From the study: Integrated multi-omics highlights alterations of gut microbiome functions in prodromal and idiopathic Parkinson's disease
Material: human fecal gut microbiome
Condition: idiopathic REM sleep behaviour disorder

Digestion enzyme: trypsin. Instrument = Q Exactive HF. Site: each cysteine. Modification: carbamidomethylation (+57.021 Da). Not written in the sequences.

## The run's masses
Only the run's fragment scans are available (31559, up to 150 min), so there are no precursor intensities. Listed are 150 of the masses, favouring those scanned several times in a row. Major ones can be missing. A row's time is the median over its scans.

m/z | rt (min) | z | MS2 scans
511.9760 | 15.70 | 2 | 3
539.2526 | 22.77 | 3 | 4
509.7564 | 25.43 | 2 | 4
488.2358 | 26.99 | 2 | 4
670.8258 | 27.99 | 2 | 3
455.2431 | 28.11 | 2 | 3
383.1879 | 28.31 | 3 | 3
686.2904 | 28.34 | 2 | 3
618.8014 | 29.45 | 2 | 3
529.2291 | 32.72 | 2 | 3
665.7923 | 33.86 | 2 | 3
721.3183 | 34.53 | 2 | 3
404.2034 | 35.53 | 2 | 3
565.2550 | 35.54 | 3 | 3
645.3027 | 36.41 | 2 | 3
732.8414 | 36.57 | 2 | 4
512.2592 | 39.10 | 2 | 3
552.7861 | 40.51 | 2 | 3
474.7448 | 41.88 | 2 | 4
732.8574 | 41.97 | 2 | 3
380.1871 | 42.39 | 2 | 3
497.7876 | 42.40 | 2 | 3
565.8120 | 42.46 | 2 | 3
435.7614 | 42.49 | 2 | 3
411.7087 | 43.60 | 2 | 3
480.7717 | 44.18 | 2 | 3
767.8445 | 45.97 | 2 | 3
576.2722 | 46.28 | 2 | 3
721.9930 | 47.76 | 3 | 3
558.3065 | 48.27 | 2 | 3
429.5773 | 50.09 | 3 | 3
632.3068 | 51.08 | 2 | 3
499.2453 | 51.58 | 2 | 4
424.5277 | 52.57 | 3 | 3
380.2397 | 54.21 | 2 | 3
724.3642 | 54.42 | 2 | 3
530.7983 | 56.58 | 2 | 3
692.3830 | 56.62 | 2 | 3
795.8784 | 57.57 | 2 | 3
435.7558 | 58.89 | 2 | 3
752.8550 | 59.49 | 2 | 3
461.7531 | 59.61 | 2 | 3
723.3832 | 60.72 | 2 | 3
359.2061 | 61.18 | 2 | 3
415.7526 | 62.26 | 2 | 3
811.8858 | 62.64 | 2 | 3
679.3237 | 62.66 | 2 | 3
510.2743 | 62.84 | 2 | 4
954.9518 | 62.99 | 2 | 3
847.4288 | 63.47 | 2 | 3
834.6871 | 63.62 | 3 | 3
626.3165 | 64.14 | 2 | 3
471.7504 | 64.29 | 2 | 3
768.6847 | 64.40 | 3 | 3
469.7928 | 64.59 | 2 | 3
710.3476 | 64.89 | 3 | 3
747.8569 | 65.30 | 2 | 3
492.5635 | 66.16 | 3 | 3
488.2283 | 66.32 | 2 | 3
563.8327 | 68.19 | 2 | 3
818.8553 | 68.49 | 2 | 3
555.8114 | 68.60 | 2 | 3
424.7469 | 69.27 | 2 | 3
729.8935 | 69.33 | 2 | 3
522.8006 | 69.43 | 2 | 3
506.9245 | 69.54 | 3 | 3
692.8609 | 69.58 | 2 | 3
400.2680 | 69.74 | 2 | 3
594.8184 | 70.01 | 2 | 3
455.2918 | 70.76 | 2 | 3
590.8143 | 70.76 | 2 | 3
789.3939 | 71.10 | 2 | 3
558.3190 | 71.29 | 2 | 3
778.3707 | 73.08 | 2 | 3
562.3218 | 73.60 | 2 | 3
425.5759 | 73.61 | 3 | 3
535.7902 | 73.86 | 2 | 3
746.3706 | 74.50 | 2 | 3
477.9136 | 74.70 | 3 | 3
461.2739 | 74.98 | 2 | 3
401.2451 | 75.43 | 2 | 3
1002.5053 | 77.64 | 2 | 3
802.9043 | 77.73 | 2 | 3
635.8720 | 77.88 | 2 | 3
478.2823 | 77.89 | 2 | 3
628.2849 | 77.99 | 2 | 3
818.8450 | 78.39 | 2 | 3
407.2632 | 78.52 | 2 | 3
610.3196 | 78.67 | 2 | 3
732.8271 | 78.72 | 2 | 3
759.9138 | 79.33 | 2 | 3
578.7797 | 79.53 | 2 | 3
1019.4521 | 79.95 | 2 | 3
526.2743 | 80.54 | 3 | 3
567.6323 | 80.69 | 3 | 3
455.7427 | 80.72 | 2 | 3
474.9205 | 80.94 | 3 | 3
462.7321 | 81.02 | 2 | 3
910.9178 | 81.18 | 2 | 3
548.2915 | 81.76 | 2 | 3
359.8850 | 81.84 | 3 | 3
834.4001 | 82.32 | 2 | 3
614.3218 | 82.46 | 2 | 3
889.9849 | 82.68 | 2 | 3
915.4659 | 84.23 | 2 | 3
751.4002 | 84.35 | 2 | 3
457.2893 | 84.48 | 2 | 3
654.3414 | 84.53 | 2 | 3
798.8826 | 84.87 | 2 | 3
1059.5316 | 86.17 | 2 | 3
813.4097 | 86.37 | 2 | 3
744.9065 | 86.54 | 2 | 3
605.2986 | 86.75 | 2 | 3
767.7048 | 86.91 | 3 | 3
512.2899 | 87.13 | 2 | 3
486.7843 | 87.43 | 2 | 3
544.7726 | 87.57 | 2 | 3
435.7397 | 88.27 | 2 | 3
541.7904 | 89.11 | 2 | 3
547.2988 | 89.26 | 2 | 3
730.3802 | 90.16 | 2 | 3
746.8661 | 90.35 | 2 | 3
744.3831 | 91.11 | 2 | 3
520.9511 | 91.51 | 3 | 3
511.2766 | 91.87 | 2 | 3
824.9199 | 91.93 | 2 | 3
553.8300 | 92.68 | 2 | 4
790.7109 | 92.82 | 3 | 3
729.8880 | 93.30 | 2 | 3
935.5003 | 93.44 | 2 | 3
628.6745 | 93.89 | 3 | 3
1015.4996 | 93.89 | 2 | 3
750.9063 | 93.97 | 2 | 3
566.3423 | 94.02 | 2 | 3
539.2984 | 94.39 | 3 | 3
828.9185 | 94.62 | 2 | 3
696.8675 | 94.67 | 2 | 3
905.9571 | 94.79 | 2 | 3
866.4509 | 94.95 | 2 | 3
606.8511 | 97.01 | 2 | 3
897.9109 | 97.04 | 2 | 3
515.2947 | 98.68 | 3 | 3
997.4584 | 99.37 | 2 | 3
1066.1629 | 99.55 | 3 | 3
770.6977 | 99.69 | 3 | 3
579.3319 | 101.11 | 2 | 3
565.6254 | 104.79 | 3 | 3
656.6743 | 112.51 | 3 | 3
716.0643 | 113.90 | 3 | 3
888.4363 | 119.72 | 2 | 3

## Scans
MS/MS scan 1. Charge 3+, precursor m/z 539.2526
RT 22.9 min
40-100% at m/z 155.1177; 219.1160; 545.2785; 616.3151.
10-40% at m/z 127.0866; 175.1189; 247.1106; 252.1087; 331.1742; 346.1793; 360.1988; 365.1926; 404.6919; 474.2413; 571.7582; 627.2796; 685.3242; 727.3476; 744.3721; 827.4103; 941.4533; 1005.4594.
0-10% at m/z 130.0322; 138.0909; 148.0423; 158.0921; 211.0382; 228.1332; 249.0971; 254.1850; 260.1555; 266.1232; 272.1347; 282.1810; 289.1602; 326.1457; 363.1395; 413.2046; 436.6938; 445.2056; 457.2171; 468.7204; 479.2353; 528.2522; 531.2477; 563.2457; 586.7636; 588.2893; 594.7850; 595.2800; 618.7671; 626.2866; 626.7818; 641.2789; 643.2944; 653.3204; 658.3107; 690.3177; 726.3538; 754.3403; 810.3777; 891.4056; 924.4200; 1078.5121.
Explained peaks:
y1 +R	175.1189
y2 +N	289.1602
y3 +A	360.1988
y5 +AN	545.2785
y6 +A	616.3151
y7 +Q	744.3721
y8 +M[Oxidation]	891.4056
y9 +N	1005.4594
y12(2+) +VQH	685.3242
b2 +M[Oxidation]V	247.1106
b3 +V	346.1793
b4 +Q	474.2413
b7(2+) +HNM[Oxidation]	436.6938
b10(2+) +QAA	571.7582
y1-NH3	158.0921
y2-NH3	272.1347
y5-NH3	528.2522
y7-NH3	727.3476
y8-CH4SO	827.4103
y9-CH4SO	941.4533
y10-CH4SO	1078.5121
y11-NH3(2+)	627.2796
y12-CH4SO(2+)	653.3204
b3-CH4SO	282.1810
b4-NH3	457.2171
b10-NH3(2+)	563.2457
a2	219.1160
int VQ	228.1332
int HN	252.1087
int QH	266.1232
int VQH	365.1926
int VQHN	479.2353
Rank 1: M[Oxidation]VVQHNM[Oxidation]QAANANR [near certain]

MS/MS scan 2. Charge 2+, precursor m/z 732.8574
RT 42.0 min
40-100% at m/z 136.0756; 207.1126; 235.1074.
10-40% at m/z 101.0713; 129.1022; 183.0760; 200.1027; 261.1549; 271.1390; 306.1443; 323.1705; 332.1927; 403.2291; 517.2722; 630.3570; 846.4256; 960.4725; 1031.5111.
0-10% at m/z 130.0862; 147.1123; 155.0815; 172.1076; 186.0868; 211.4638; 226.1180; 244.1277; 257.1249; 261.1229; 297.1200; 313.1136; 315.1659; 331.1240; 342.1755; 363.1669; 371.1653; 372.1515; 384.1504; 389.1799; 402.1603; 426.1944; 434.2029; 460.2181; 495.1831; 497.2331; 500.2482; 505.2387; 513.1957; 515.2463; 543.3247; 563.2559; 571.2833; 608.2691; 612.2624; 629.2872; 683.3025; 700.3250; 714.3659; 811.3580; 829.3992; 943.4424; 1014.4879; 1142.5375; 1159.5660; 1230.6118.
Explained peaks:
y1 +K	147.1123
y2 +N	261.1549
y3 +A	332.1927
y4 +A	403.2291
y5 +N	517.2722
y6 +I	630.3570
y8 +DT	846.4256
y9 +N	960.4725
y10 +A	1031.5111
y11 +Q	1159.5660
y12 +A	1230.6118
b2 +AY	235.1074
b3 +A	306.1443
b4 +Q	434.2029
b5 +A	505.2387
y1-H2O	129.1022
y1-NH3	130.0862
y2-NH3	244.1277
y3-NH3	315.1659
y5-NH3	500.2482
y8-NH3	829.3992
y9-NH3	943.4424
y10-NH3	1014.4879
y11-NH3	1142.5375
y11-H2O(2+)	571.2833
a2	207.1126
int AQ-CO	172.1076
int AN	186.0868
int AQ	200.1027
int NAA	257.1249
int AQA	271.1390
int NDT-H2O	313.1136
int NDT	331.1240
int YAQ	363.1669
int NAAN	371.1653
int ANDT	402.1603
Q immonium	101.0713
Y immonium	136.0756
Rank 1: AYAQANDTINAANK [near certain]

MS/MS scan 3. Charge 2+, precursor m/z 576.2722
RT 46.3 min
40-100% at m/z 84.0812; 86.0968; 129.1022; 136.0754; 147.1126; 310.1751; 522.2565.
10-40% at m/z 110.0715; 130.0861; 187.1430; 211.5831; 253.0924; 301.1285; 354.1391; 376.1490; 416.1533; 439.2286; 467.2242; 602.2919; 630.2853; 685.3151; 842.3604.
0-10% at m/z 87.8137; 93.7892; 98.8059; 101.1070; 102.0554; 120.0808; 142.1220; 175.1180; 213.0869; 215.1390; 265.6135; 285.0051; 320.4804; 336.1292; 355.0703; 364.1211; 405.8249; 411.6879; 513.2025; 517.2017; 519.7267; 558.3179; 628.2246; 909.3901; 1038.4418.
Explained peaks:
y1 +K	147.1126
y2 +Y	310.1751
y4 +PD	522.2565
y5 +Y	685.3151
y6(2+) +H	411.6879
y8 +TD	1038.4418
y8(2+)	519.7267
b2 +IT	215.1390
b4 +DH	467.2242
b5 +Y	630.2853
b7 +PD	842.3604
y1-H2O	129.1022
y1-NH3	130.0861
a2	187.1430
a4	439.2286
a5	602.2919
int PD	213.0869
int DH	253.0924
int HY	301.1285
int TDH-H2O	336.1292
int TDH	354.1391
int YPD	376.1490
int DHY	416.1533
int TDHY	517.2017
K-NH3 immonium	84.0812
L/I immonium	86.0968
K immonium	101.1070
H immonium	110.0715
Y immonium	136.0754
Rank 1: ITDHYPDYK [toss-up]; else LTDHYPDYK [toss-up]
The I/L forms fit the peaks equally well.

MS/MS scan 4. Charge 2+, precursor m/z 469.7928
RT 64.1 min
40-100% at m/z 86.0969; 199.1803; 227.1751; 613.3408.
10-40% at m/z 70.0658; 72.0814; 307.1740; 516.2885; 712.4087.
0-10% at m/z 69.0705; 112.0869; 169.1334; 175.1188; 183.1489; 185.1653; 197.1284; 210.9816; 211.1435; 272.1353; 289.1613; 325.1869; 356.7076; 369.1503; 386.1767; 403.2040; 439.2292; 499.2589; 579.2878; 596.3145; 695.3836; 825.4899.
Explained peaks:
y1 +R	175.1188
y2 +N	289.1613
y3 +N	403.2040
y4 +L	516.2885
y5 +P	613.3408
y5(2+)	307.1740
y6 +V	712.4087
y6(2+)	356.7076
y7 +I	825.4899
b2 +II	227.1751
y2-NH3	272.1353
y3-NH3	386.1767
y4-NH3	499.2589
y5-NH3	596.3145
y6-NH3	695.3836
a2	199.1803
int VP-CO	169.1334
int PL-CO	183.1489
int VP	197.1284
int PL	211.1435
int PLN	325.1869
int PLNN	439.2292
P immonium	70.0658
V immonium	72.0814
L/I immonium	86.0969
R-NH3 immonium	112.0869
Rank 1: IIVPLNNR [near certain]

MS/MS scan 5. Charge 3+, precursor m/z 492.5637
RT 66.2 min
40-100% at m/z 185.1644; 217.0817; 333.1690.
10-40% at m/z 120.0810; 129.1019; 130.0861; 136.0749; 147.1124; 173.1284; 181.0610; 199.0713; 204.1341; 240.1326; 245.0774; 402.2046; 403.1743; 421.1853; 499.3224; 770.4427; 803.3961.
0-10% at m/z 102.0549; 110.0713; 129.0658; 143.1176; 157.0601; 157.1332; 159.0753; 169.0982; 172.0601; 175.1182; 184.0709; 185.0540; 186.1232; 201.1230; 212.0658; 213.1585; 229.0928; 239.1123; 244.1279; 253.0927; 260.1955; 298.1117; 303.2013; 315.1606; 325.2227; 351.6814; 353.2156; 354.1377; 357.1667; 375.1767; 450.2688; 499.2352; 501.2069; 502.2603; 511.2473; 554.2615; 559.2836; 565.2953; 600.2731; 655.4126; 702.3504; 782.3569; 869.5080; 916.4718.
Explained peaks:
y1 +K	147.1124
y2 +G	204.1341
y3 +V	303.2013
y4 +F	450.2688
y5 +D	565.2953
y6 +H	702.3504
y6(2+)	351.6814
y7 +T	803.3961
y7(2+)	402.2046
y8 +I	916.4718
y9(2+) +S	502.2603
y10(2+) +N	559.2836
b2 +DE	245.0774
y1-H2O	129.1019
y1-NH3	130.0861
y2-H2O	186.1232
a2	217.0817
int THD	354.1377
int THDF	501.2069
E immonium	102.0549
H immonium	110.0713
F immonium	120.0810
Rank 1: DENNSITHDFVGK [near certain]

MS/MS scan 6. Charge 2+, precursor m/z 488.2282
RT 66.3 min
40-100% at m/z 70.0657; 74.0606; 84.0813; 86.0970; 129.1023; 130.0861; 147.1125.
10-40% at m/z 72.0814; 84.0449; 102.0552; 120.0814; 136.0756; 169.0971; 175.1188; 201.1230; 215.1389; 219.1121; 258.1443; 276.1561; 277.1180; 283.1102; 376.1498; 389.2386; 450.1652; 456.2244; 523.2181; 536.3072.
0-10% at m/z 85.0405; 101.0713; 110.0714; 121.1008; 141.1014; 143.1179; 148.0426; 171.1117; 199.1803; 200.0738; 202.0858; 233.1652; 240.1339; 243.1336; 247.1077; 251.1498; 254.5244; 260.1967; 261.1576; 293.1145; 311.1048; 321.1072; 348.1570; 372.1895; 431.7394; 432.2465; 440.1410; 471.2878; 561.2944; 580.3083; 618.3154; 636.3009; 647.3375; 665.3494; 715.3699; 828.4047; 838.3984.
Explained peaks:
y1 +K	147.1125
y2 +E	276.1561
y3 +L	389.2386
y4 +F	536.3072
y5 +E	665.3494
y6 +Y	828.4047
b2 +M[Oxidation]Y	311.1048
y1-H2O	129.1023
y1-NH3	130.0861
y2-H2O	258.1443
y5-H2O	647.3375
b2-CH4SO	247.1077
b3-CH4SO	376.1498
b4-CH4SO	523.2181
b5-CH4SO	636.3009
a2	283.1102
parent-CH4SO(2+)	456.2244
E-H2O immonium	84.0449
K-NH3 immonium	84.0813
L/I immonium	86.0970
E immonium	102.0552
F immonium	120.0814
Y immonium	136.0756
Rank 1: M[Oxidation]YEFLEK [near certain]

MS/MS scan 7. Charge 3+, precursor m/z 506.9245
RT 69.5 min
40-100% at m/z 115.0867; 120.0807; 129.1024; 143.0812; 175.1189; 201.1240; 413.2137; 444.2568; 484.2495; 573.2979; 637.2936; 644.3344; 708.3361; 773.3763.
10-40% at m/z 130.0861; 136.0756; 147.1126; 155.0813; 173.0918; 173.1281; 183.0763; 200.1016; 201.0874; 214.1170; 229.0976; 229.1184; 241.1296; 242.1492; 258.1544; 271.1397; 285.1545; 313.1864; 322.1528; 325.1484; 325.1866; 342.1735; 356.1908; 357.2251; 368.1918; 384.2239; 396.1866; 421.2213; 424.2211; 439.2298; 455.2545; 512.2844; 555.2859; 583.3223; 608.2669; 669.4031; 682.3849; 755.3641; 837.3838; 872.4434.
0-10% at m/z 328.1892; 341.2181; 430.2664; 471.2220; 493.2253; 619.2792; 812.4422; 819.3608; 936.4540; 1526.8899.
Explained peaks:
y1 +R	175.1189
y2 +M[Oxidation]	322.1528
y3 +V	421.2213
y5 +ES	637.2936
y6 +A	708.3361
y7 +E	837.3838
y8 +V	936.4540
b2 +AA	143.0812
b3 +A	214.1170
b4 +Q	342.1735
b5 +A	413.2137
b6 +A	484.2495
b7 +V	583.3223
b8 +V	682.3849
y2-CH4SO	258.1544
y3-CH4SO	357.2251
y4-CH4SO	444.2568
y5-CH4SO	573.2979
y5-H2O	619.2792
y6-CH4SO	644.3344
y7-CH4SO	773.3763
y7-H2O	819.3608
y8-CH4SO	872.4434
b4-NH3	325.1484
b5-NH3	396.1866
a2	115.0867
int AAV	242.1492
int AAQ	271.1397
int AAVV	341.2181
Rank 1: AAAQAAVVEAESVM[Oxidation]R [near certain]

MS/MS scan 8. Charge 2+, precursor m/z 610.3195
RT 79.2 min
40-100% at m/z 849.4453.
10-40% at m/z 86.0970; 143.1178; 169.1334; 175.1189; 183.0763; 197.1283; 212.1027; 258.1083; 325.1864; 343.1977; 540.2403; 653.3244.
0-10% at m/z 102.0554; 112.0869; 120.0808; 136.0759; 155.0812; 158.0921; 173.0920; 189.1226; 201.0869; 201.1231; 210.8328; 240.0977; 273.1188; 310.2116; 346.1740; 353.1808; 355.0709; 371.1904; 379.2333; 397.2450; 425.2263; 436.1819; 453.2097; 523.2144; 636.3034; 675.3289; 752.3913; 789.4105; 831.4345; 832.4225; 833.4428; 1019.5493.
Explained peaks:
y1 +R	175.1189
y3 +YD	453.2097
y4 +S	540.2403
y5 +I	653.3244
y6 +V	752.3913
y7 +P	849.4453
y7(2+)	425.2263
y9 +GI	1019.5493
b2 +EA	201.0869
b3 +G	258.1083
b4 +I	371.1904
y1-NH3	158.0921
y2-NH3	273.1188
y3-NH3	436.1819
y4-NH3	523.2144
y5-NH3	636.3034
y7-H2O	831.4345
y7-NH3	832.4225
b2-H2O	183.0763
b3-H2O	240.0977
b4-H2O	353.1808
a1	102.0554
a2	173.0920
a4	343.1977
int PV-CO	169.1334
int PV	197.1283
int IS	201.1231
int IPV	310.2116
int PVIS	397.2450
int PVISYD	675.3289
L/I immonium	86.0970
R-NH3 immonium	112.0869
Y immonium	136.0759
Rank 1: EAGIPVISYDR [near certain]

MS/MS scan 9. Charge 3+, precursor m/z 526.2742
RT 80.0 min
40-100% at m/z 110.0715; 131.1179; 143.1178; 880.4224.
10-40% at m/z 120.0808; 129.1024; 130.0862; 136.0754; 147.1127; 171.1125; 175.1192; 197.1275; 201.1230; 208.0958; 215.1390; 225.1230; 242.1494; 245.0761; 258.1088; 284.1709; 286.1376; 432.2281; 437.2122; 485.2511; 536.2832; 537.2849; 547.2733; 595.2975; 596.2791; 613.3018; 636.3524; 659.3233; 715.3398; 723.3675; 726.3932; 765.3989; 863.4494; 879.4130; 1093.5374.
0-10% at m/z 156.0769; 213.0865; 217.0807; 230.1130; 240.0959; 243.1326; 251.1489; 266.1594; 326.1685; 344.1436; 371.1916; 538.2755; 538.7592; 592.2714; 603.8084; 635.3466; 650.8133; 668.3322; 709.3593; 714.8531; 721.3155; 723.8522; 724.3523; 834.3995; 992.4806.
Explained peaks:
y1 +K	147.1127
y2 +H	284.1709
y4 +SN	485.2511
y5 +Q	613.3018
y6 +L	726.3932
y7 +H	863.4494
y7(2+)	432.2281
y8 +E	992.4806
y9 +T	1093.5374
y9(2+)	547.2733
y10(2+) +L	603.8084
y11(2+) +E	668.3322
b2 +IQ	242.1494
b3 +E	371.1916
y1-H2O	129.1024
y1-NH3	130.0862
y2-H2O	266.1594
y5-H2O	595.2975
y5-NH3	596.2791
y6-NH3	709.3593
y9-NH3(2+)	538.7592
y11-H2O(2+)	659.3233
y12-H2O(2+)	723.3675
y12-NH3(2+)	723.8522
b2-NH3	225.1230
b7-NH3	834.3995
b9-NH3(2+)	538.2755
H immonium	110.0715
y12-NH3(2+) M+1	724.3523
Rank 1: IQELTEHLQSNHK [near certain]

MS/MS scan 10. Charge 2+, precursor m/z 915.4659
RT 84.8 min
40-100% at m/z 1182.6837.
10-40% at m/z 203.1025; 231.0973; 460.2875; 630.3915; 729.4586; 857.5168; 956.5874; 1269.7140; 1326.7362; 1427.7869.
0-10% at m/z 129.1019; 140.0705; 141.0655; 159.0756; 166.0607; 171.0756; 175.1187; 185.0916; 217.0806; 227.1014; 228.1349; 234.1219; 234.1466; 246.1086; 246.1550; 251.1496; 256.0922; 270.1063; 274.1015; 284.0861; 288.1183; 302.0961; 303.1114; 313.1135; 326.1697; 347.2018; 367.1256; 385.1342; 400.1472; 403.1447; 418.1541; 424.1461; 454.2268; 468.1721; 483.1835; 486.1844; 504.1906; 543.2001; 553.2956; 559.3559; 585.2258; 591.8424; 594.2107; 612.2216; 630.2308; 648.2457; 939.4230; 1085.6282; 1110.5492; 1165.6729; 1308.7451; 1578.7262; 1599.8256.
Explained peaks:
y1 +R	175.1187
y2 +A	246.1550
y3 +T	347.2018
y4 +L	460.2875
y5 +V	559.3559
y6 +A	630.3915
y7 +V	729.4586
y8 +Q	857.5168
y9 +V	956.5874
y10 +E	1085.6282
y11 +P	1182.6837
y11(2+)	591.8424
y12 +S	1269.7140
y13 +G	1326.7362
y14 +T	1427.7869
y16 +GD	1599.8256
b2 +TE	231.0973
b3 +G	288.1183
b4 +D	403.1447
b5 +T	504.1906
b7 +GS	648.2457
b3-H2O	270.1063
b4-H2O	385.1342
b5-H2O	486.1844
b6-H2O	543.2001
b7-H2O	630.2308
a2	203.1025
int TG-H2O	141.0655
int TG	159.0756
int SP	185.0916
int DT	217.0806
int PE	227.1014
int VQ	228.1349
int TGS	246.1086
int GDT-H2O	256.0922
int GDT	274.1015
int EGD-H2O	284.0861
int EGD	302.0961
int PEV	326.1697
int PEVQ	454.2268
int PEVQV	553.2956
Rank 1: TEGDTGSPEVQVAVLTAR [near certain]

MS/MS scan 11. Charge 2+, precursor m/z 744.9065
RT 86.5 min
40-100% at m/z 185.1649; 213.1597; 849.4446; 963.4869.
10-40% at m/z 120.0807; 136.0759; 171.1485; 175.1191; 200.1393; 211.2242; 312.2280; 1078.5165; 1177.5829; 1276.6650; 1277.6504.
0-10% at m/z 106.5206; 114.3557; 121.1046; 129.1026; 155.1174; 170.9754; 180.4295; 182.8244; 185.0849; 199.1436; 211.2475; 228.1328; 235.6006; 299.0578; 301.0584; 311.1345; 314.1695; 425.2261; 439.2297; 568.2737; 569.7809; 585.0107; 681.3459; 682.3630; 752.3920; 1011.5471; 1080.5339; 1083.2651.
Explained peaks:
y1 +R	175.1191
y3 +TY	439.2297
y4 +E	568.2737
y6 +AL	752.3920
y7 +P	849.4446
y7(2+)	425.2261
y8 +N	963.4869
y9 +D	1078.5165
y10 +V	1177.5829
y11 +V	1276.6650
b2 +VI	213.1597
b3 +V	312.2280
a2	185.1649
int VV-CO	171.1485
int VV	199.1436
int VVD	314.1695
Y immonium	136.0759
Rank 1: VIVVDNPALETYR [near certain]

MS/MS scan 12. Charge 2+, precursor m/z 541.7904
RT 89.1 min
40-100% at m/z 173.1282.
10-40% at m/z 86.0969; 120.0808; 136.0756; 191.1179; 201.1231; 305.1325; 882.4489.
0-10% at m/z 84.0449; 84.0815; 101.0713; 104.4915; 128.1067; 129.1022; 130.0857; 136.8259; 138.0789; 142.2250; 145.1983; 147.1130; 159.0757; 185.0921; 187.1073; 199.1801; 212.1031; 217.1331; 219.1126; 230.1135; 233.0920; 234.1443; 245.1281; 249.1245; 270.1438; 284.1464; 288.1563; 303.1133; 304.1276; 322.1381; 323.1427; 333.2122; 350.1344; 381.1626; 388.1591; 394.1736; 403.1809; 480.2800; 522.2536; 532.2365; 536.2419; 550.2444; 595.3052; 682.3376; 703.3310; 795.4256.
Explained peaks:
y1 +K	147.1130
y2 +S	234.1443
y3 +V	333.2122
y4 +F	480.2800
y5 +D	595.3052
y6 +S	682.3376
y7 +L	795.4256
y8 +S	882.4489
b2 +TV	201.1231
b3 +S	288.1563
y1-H2O	129.1022
y1-NH3	130.0857
b3-H2O	270.1438
a2	173.1282
int VS	187.1073
int SDF	350.1344
int SLSD	403.1809
K-NH3 immonium	84.0815
L/I immonium	86.0969
F immonium	120.0808
Rank 1: TVSLSDFVSK [near certain]

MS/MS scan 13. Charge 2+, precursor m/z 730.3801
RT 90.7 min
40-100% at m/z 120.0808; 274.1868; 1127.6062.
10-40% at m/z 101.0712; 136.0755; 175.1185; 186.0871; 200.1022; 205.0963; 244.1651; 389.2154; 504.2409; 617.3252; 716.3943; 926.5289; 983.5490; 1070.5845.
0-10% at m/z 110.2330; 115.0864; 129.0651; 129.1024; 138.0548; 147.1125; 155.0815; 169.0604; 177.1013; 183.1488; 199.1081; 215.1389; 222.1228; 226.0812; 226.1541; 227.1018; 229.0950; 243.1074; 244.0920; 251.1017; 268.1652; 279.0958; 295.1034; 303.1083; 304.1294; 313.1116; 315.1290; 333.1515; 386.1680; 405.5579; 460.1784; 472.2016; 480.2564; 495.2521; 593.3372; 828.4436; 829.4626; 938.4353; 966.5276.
Explained peaks:
y1 +R	175.1185
y2 +V	274.1868
y3 +D	389.2154
y4 +D	504.2409
y5 +L	617.3252
y6 +V	716.3943
y8 +PI	926.5289
y9 +G	983.5490
y10 +S	1070.5845
y11 +G	1127.6062
b2 +FG	205.0963
b3 +Q	333.1515
y9-NH3	966.5276
b5-NH3	460.1784
a2	177.1013
int GP	155.0815
int GQ	186.0871
int GQG	243.1074
int GPI	268.1652
Q immonium	101.0712
F immonium	120.0808
Rank 1: FGQGSGPIVLDDVR [near certain]

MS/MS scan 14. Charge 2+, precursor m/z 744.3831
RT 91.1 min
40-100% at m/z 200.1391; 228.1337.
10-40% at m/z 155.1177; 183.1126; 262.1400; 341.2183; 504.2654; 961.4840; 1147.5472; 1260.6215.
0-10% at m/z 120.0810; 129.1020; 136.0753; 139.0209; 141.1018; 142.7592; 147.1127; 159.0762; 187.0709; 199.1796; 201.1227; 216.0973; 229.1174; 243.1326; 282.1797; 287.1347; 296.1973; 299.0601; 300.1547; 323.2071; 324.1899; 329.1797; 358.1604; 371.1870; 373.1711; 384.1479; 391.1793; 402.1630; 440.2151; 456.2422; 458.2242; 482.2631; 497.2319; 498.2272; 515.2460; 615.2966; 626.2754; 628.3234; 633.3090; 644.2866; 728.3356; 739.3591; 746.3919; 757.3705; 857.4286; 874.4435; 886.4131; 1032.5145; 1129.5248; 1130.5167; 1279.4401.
Explained peaks:
y1 +K	147.1127
y2 +D	262.1400
y3 +E	391.1793
y4 +L	504.2654
y5 +E	633.3090
y6 +L	746.3919
y7 +Q	874.4435
y8 +S	961.4840
y9 +A	1032.5145
y10 +D	1147.5472
y11 +I	1260.6215
b2 +NL	228.1337
b3 +I	341.2183
b4 +D	456.2422
y1-H2O	129.1020
y3-H2O	373.1711
y5-H2O	615.2966
y7-NH3	857.4286
y10-H2O	1129.5248
y10-NH3	1130.5167
b3-H2O	323.2071
b3-NH3	324.1899
a2	200.1391
int AS	159.0762
int DA	187.0709
int ID-CO	201.1227
int SQ	216.0973
int ID	229.1174
int LE	243.1326
int ASQ	287.1347
int IDA	300.1547
int SQL	329.1797
int LED	358.1604
int DASQ	402.1630
int SQLE	458.2242
Rank 1: NLIDASQLELEDK [near certain]

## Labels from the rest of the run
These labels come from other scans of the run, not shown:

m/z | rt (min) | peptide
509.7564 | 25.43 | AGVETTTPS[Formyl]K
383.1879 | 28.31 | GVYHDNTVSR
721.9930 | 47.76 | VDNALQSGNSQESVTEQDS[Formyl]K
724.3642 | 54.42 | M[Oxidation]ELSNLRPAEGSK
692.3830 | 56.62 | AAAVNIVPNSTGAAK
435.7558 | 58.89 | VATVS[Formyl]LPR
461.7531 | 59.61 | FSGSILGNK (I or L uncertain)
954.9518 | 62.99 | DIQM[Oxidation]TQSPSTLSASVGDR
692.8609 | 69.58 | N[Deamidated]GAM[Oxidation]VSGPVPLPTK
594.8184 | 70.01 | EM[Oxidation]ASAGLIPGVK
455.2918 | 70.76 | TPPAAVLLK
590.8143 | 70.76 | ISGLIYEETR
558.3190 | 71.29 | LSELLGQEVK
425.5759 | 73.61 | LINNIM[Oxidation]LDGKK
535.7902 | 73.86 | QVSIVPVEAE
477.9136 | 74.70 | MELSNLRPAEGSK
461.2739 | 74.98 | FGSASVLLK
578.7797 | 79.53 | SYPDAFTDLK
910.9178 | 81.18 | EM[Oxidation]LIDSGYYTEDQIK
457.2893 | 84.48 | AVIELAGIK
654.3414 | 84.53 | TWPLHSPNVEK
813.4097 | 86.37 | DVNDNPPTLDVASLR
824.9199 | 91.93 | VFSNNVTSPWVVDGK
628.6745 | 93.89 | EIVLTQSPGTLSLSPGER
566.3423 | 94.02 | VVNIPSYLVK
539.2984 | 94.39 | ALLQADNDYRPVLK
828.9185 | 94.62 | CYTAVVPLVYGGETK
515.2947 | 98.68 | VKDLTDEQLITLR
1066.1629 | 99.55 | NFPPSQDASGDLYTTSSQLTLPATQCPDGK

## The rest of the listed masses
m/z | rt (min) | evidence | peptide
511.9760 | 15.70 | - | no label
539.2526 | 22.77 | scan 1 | M[Oxidation]VVQHNM[Oxidation]QAANANR
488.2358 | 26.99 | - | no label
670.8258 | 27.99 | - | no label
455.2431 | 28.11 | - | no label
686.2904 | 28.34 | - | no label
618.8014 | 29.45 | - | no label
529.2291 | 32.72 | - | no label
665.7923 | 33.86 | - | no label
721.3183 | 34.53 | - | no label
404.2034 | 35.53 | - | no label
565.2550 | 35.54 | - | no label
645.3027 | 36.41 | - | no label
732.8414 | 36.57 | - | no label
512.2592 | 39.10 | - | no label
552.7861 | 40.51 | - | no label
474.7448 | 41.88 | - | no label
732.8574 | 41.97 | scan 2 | AYAQANDTINAANK
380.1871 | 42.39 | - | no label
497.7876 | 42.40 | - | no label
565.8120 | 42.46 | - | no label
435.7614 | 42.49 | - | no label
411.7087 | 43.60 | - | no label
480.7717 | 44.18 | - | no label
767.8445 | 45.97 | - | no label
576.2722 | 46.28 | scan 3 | ITDHYPDYK (I or L uncertain)
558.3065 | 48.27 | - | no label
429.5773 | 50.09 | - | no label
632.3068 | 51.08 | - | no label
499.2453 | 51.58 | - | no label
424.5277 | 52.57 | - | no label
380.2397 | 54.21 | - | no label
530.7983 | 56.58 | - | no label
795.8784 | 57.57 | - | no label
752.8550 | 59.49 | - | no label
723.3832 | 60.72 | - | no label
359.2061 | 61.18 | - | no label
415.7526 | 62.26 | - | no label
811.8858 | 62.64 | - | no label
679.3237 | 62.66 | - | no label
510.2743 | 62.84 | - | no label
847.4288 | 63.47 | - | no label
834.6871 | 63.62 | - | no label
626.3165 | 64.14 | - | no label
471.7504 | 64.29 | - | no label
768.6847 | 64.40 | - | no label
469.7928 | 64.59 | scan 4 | IIVPLNNR
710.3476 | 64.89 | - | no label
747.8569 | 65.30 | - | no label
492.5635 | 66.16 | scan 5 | DENNSITHDFVGK
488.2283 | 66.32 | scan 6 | M[Oxidation]YEFLEK
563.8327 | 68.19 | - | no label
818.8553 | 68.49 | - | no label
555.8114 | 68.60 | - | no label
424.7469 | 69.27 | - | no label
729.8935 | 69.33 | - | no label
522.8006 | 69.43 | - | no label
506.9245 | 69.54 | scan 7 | AAAQAAVVEAESVM[Oxidation]R
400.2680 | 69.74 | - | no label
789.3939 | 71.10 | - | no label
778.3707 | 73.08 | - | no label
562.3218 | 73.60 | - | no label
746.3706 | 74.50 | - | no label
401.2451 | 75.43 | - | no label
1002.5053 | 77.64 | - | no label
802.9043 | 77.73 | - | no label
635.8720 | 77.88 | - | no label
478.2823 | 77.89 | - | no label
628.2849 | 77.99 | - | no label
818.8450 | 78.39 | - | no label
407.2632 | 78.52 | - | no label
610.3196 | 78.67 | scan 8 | EAGIPVISYDR
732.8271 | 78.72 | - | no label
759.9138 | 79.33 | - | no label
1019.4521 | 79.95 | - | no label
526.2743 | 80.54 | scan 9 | IQELTEHLQSNHK
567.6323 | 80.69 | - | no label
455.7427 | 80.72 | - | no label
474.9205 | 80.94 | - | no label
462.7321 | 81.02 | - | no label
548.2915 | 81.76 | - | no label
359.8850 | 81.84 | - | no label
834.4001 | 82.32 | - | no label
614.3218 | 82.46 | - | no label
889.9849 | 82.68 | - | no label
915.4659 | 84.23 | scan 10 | TEGDTGSPEVQVAVLTAR
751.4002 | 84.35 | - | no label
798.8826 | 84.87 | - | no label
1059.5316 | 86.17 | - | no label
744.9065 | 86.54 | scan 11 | VIVVDNPALETYR
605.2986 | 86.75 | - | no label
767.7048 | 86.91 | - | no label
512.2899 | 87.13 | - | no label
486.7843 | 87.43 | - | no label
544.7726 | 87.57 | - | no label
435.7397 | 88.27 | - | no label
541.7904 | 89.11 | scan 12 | TVSLSDFVSK
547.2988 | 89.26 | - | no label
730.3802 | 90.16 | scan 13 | FGQGSGPIVLDDVR
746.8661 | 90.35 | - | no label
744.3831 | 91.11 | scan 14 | NLIDASQLELEDK
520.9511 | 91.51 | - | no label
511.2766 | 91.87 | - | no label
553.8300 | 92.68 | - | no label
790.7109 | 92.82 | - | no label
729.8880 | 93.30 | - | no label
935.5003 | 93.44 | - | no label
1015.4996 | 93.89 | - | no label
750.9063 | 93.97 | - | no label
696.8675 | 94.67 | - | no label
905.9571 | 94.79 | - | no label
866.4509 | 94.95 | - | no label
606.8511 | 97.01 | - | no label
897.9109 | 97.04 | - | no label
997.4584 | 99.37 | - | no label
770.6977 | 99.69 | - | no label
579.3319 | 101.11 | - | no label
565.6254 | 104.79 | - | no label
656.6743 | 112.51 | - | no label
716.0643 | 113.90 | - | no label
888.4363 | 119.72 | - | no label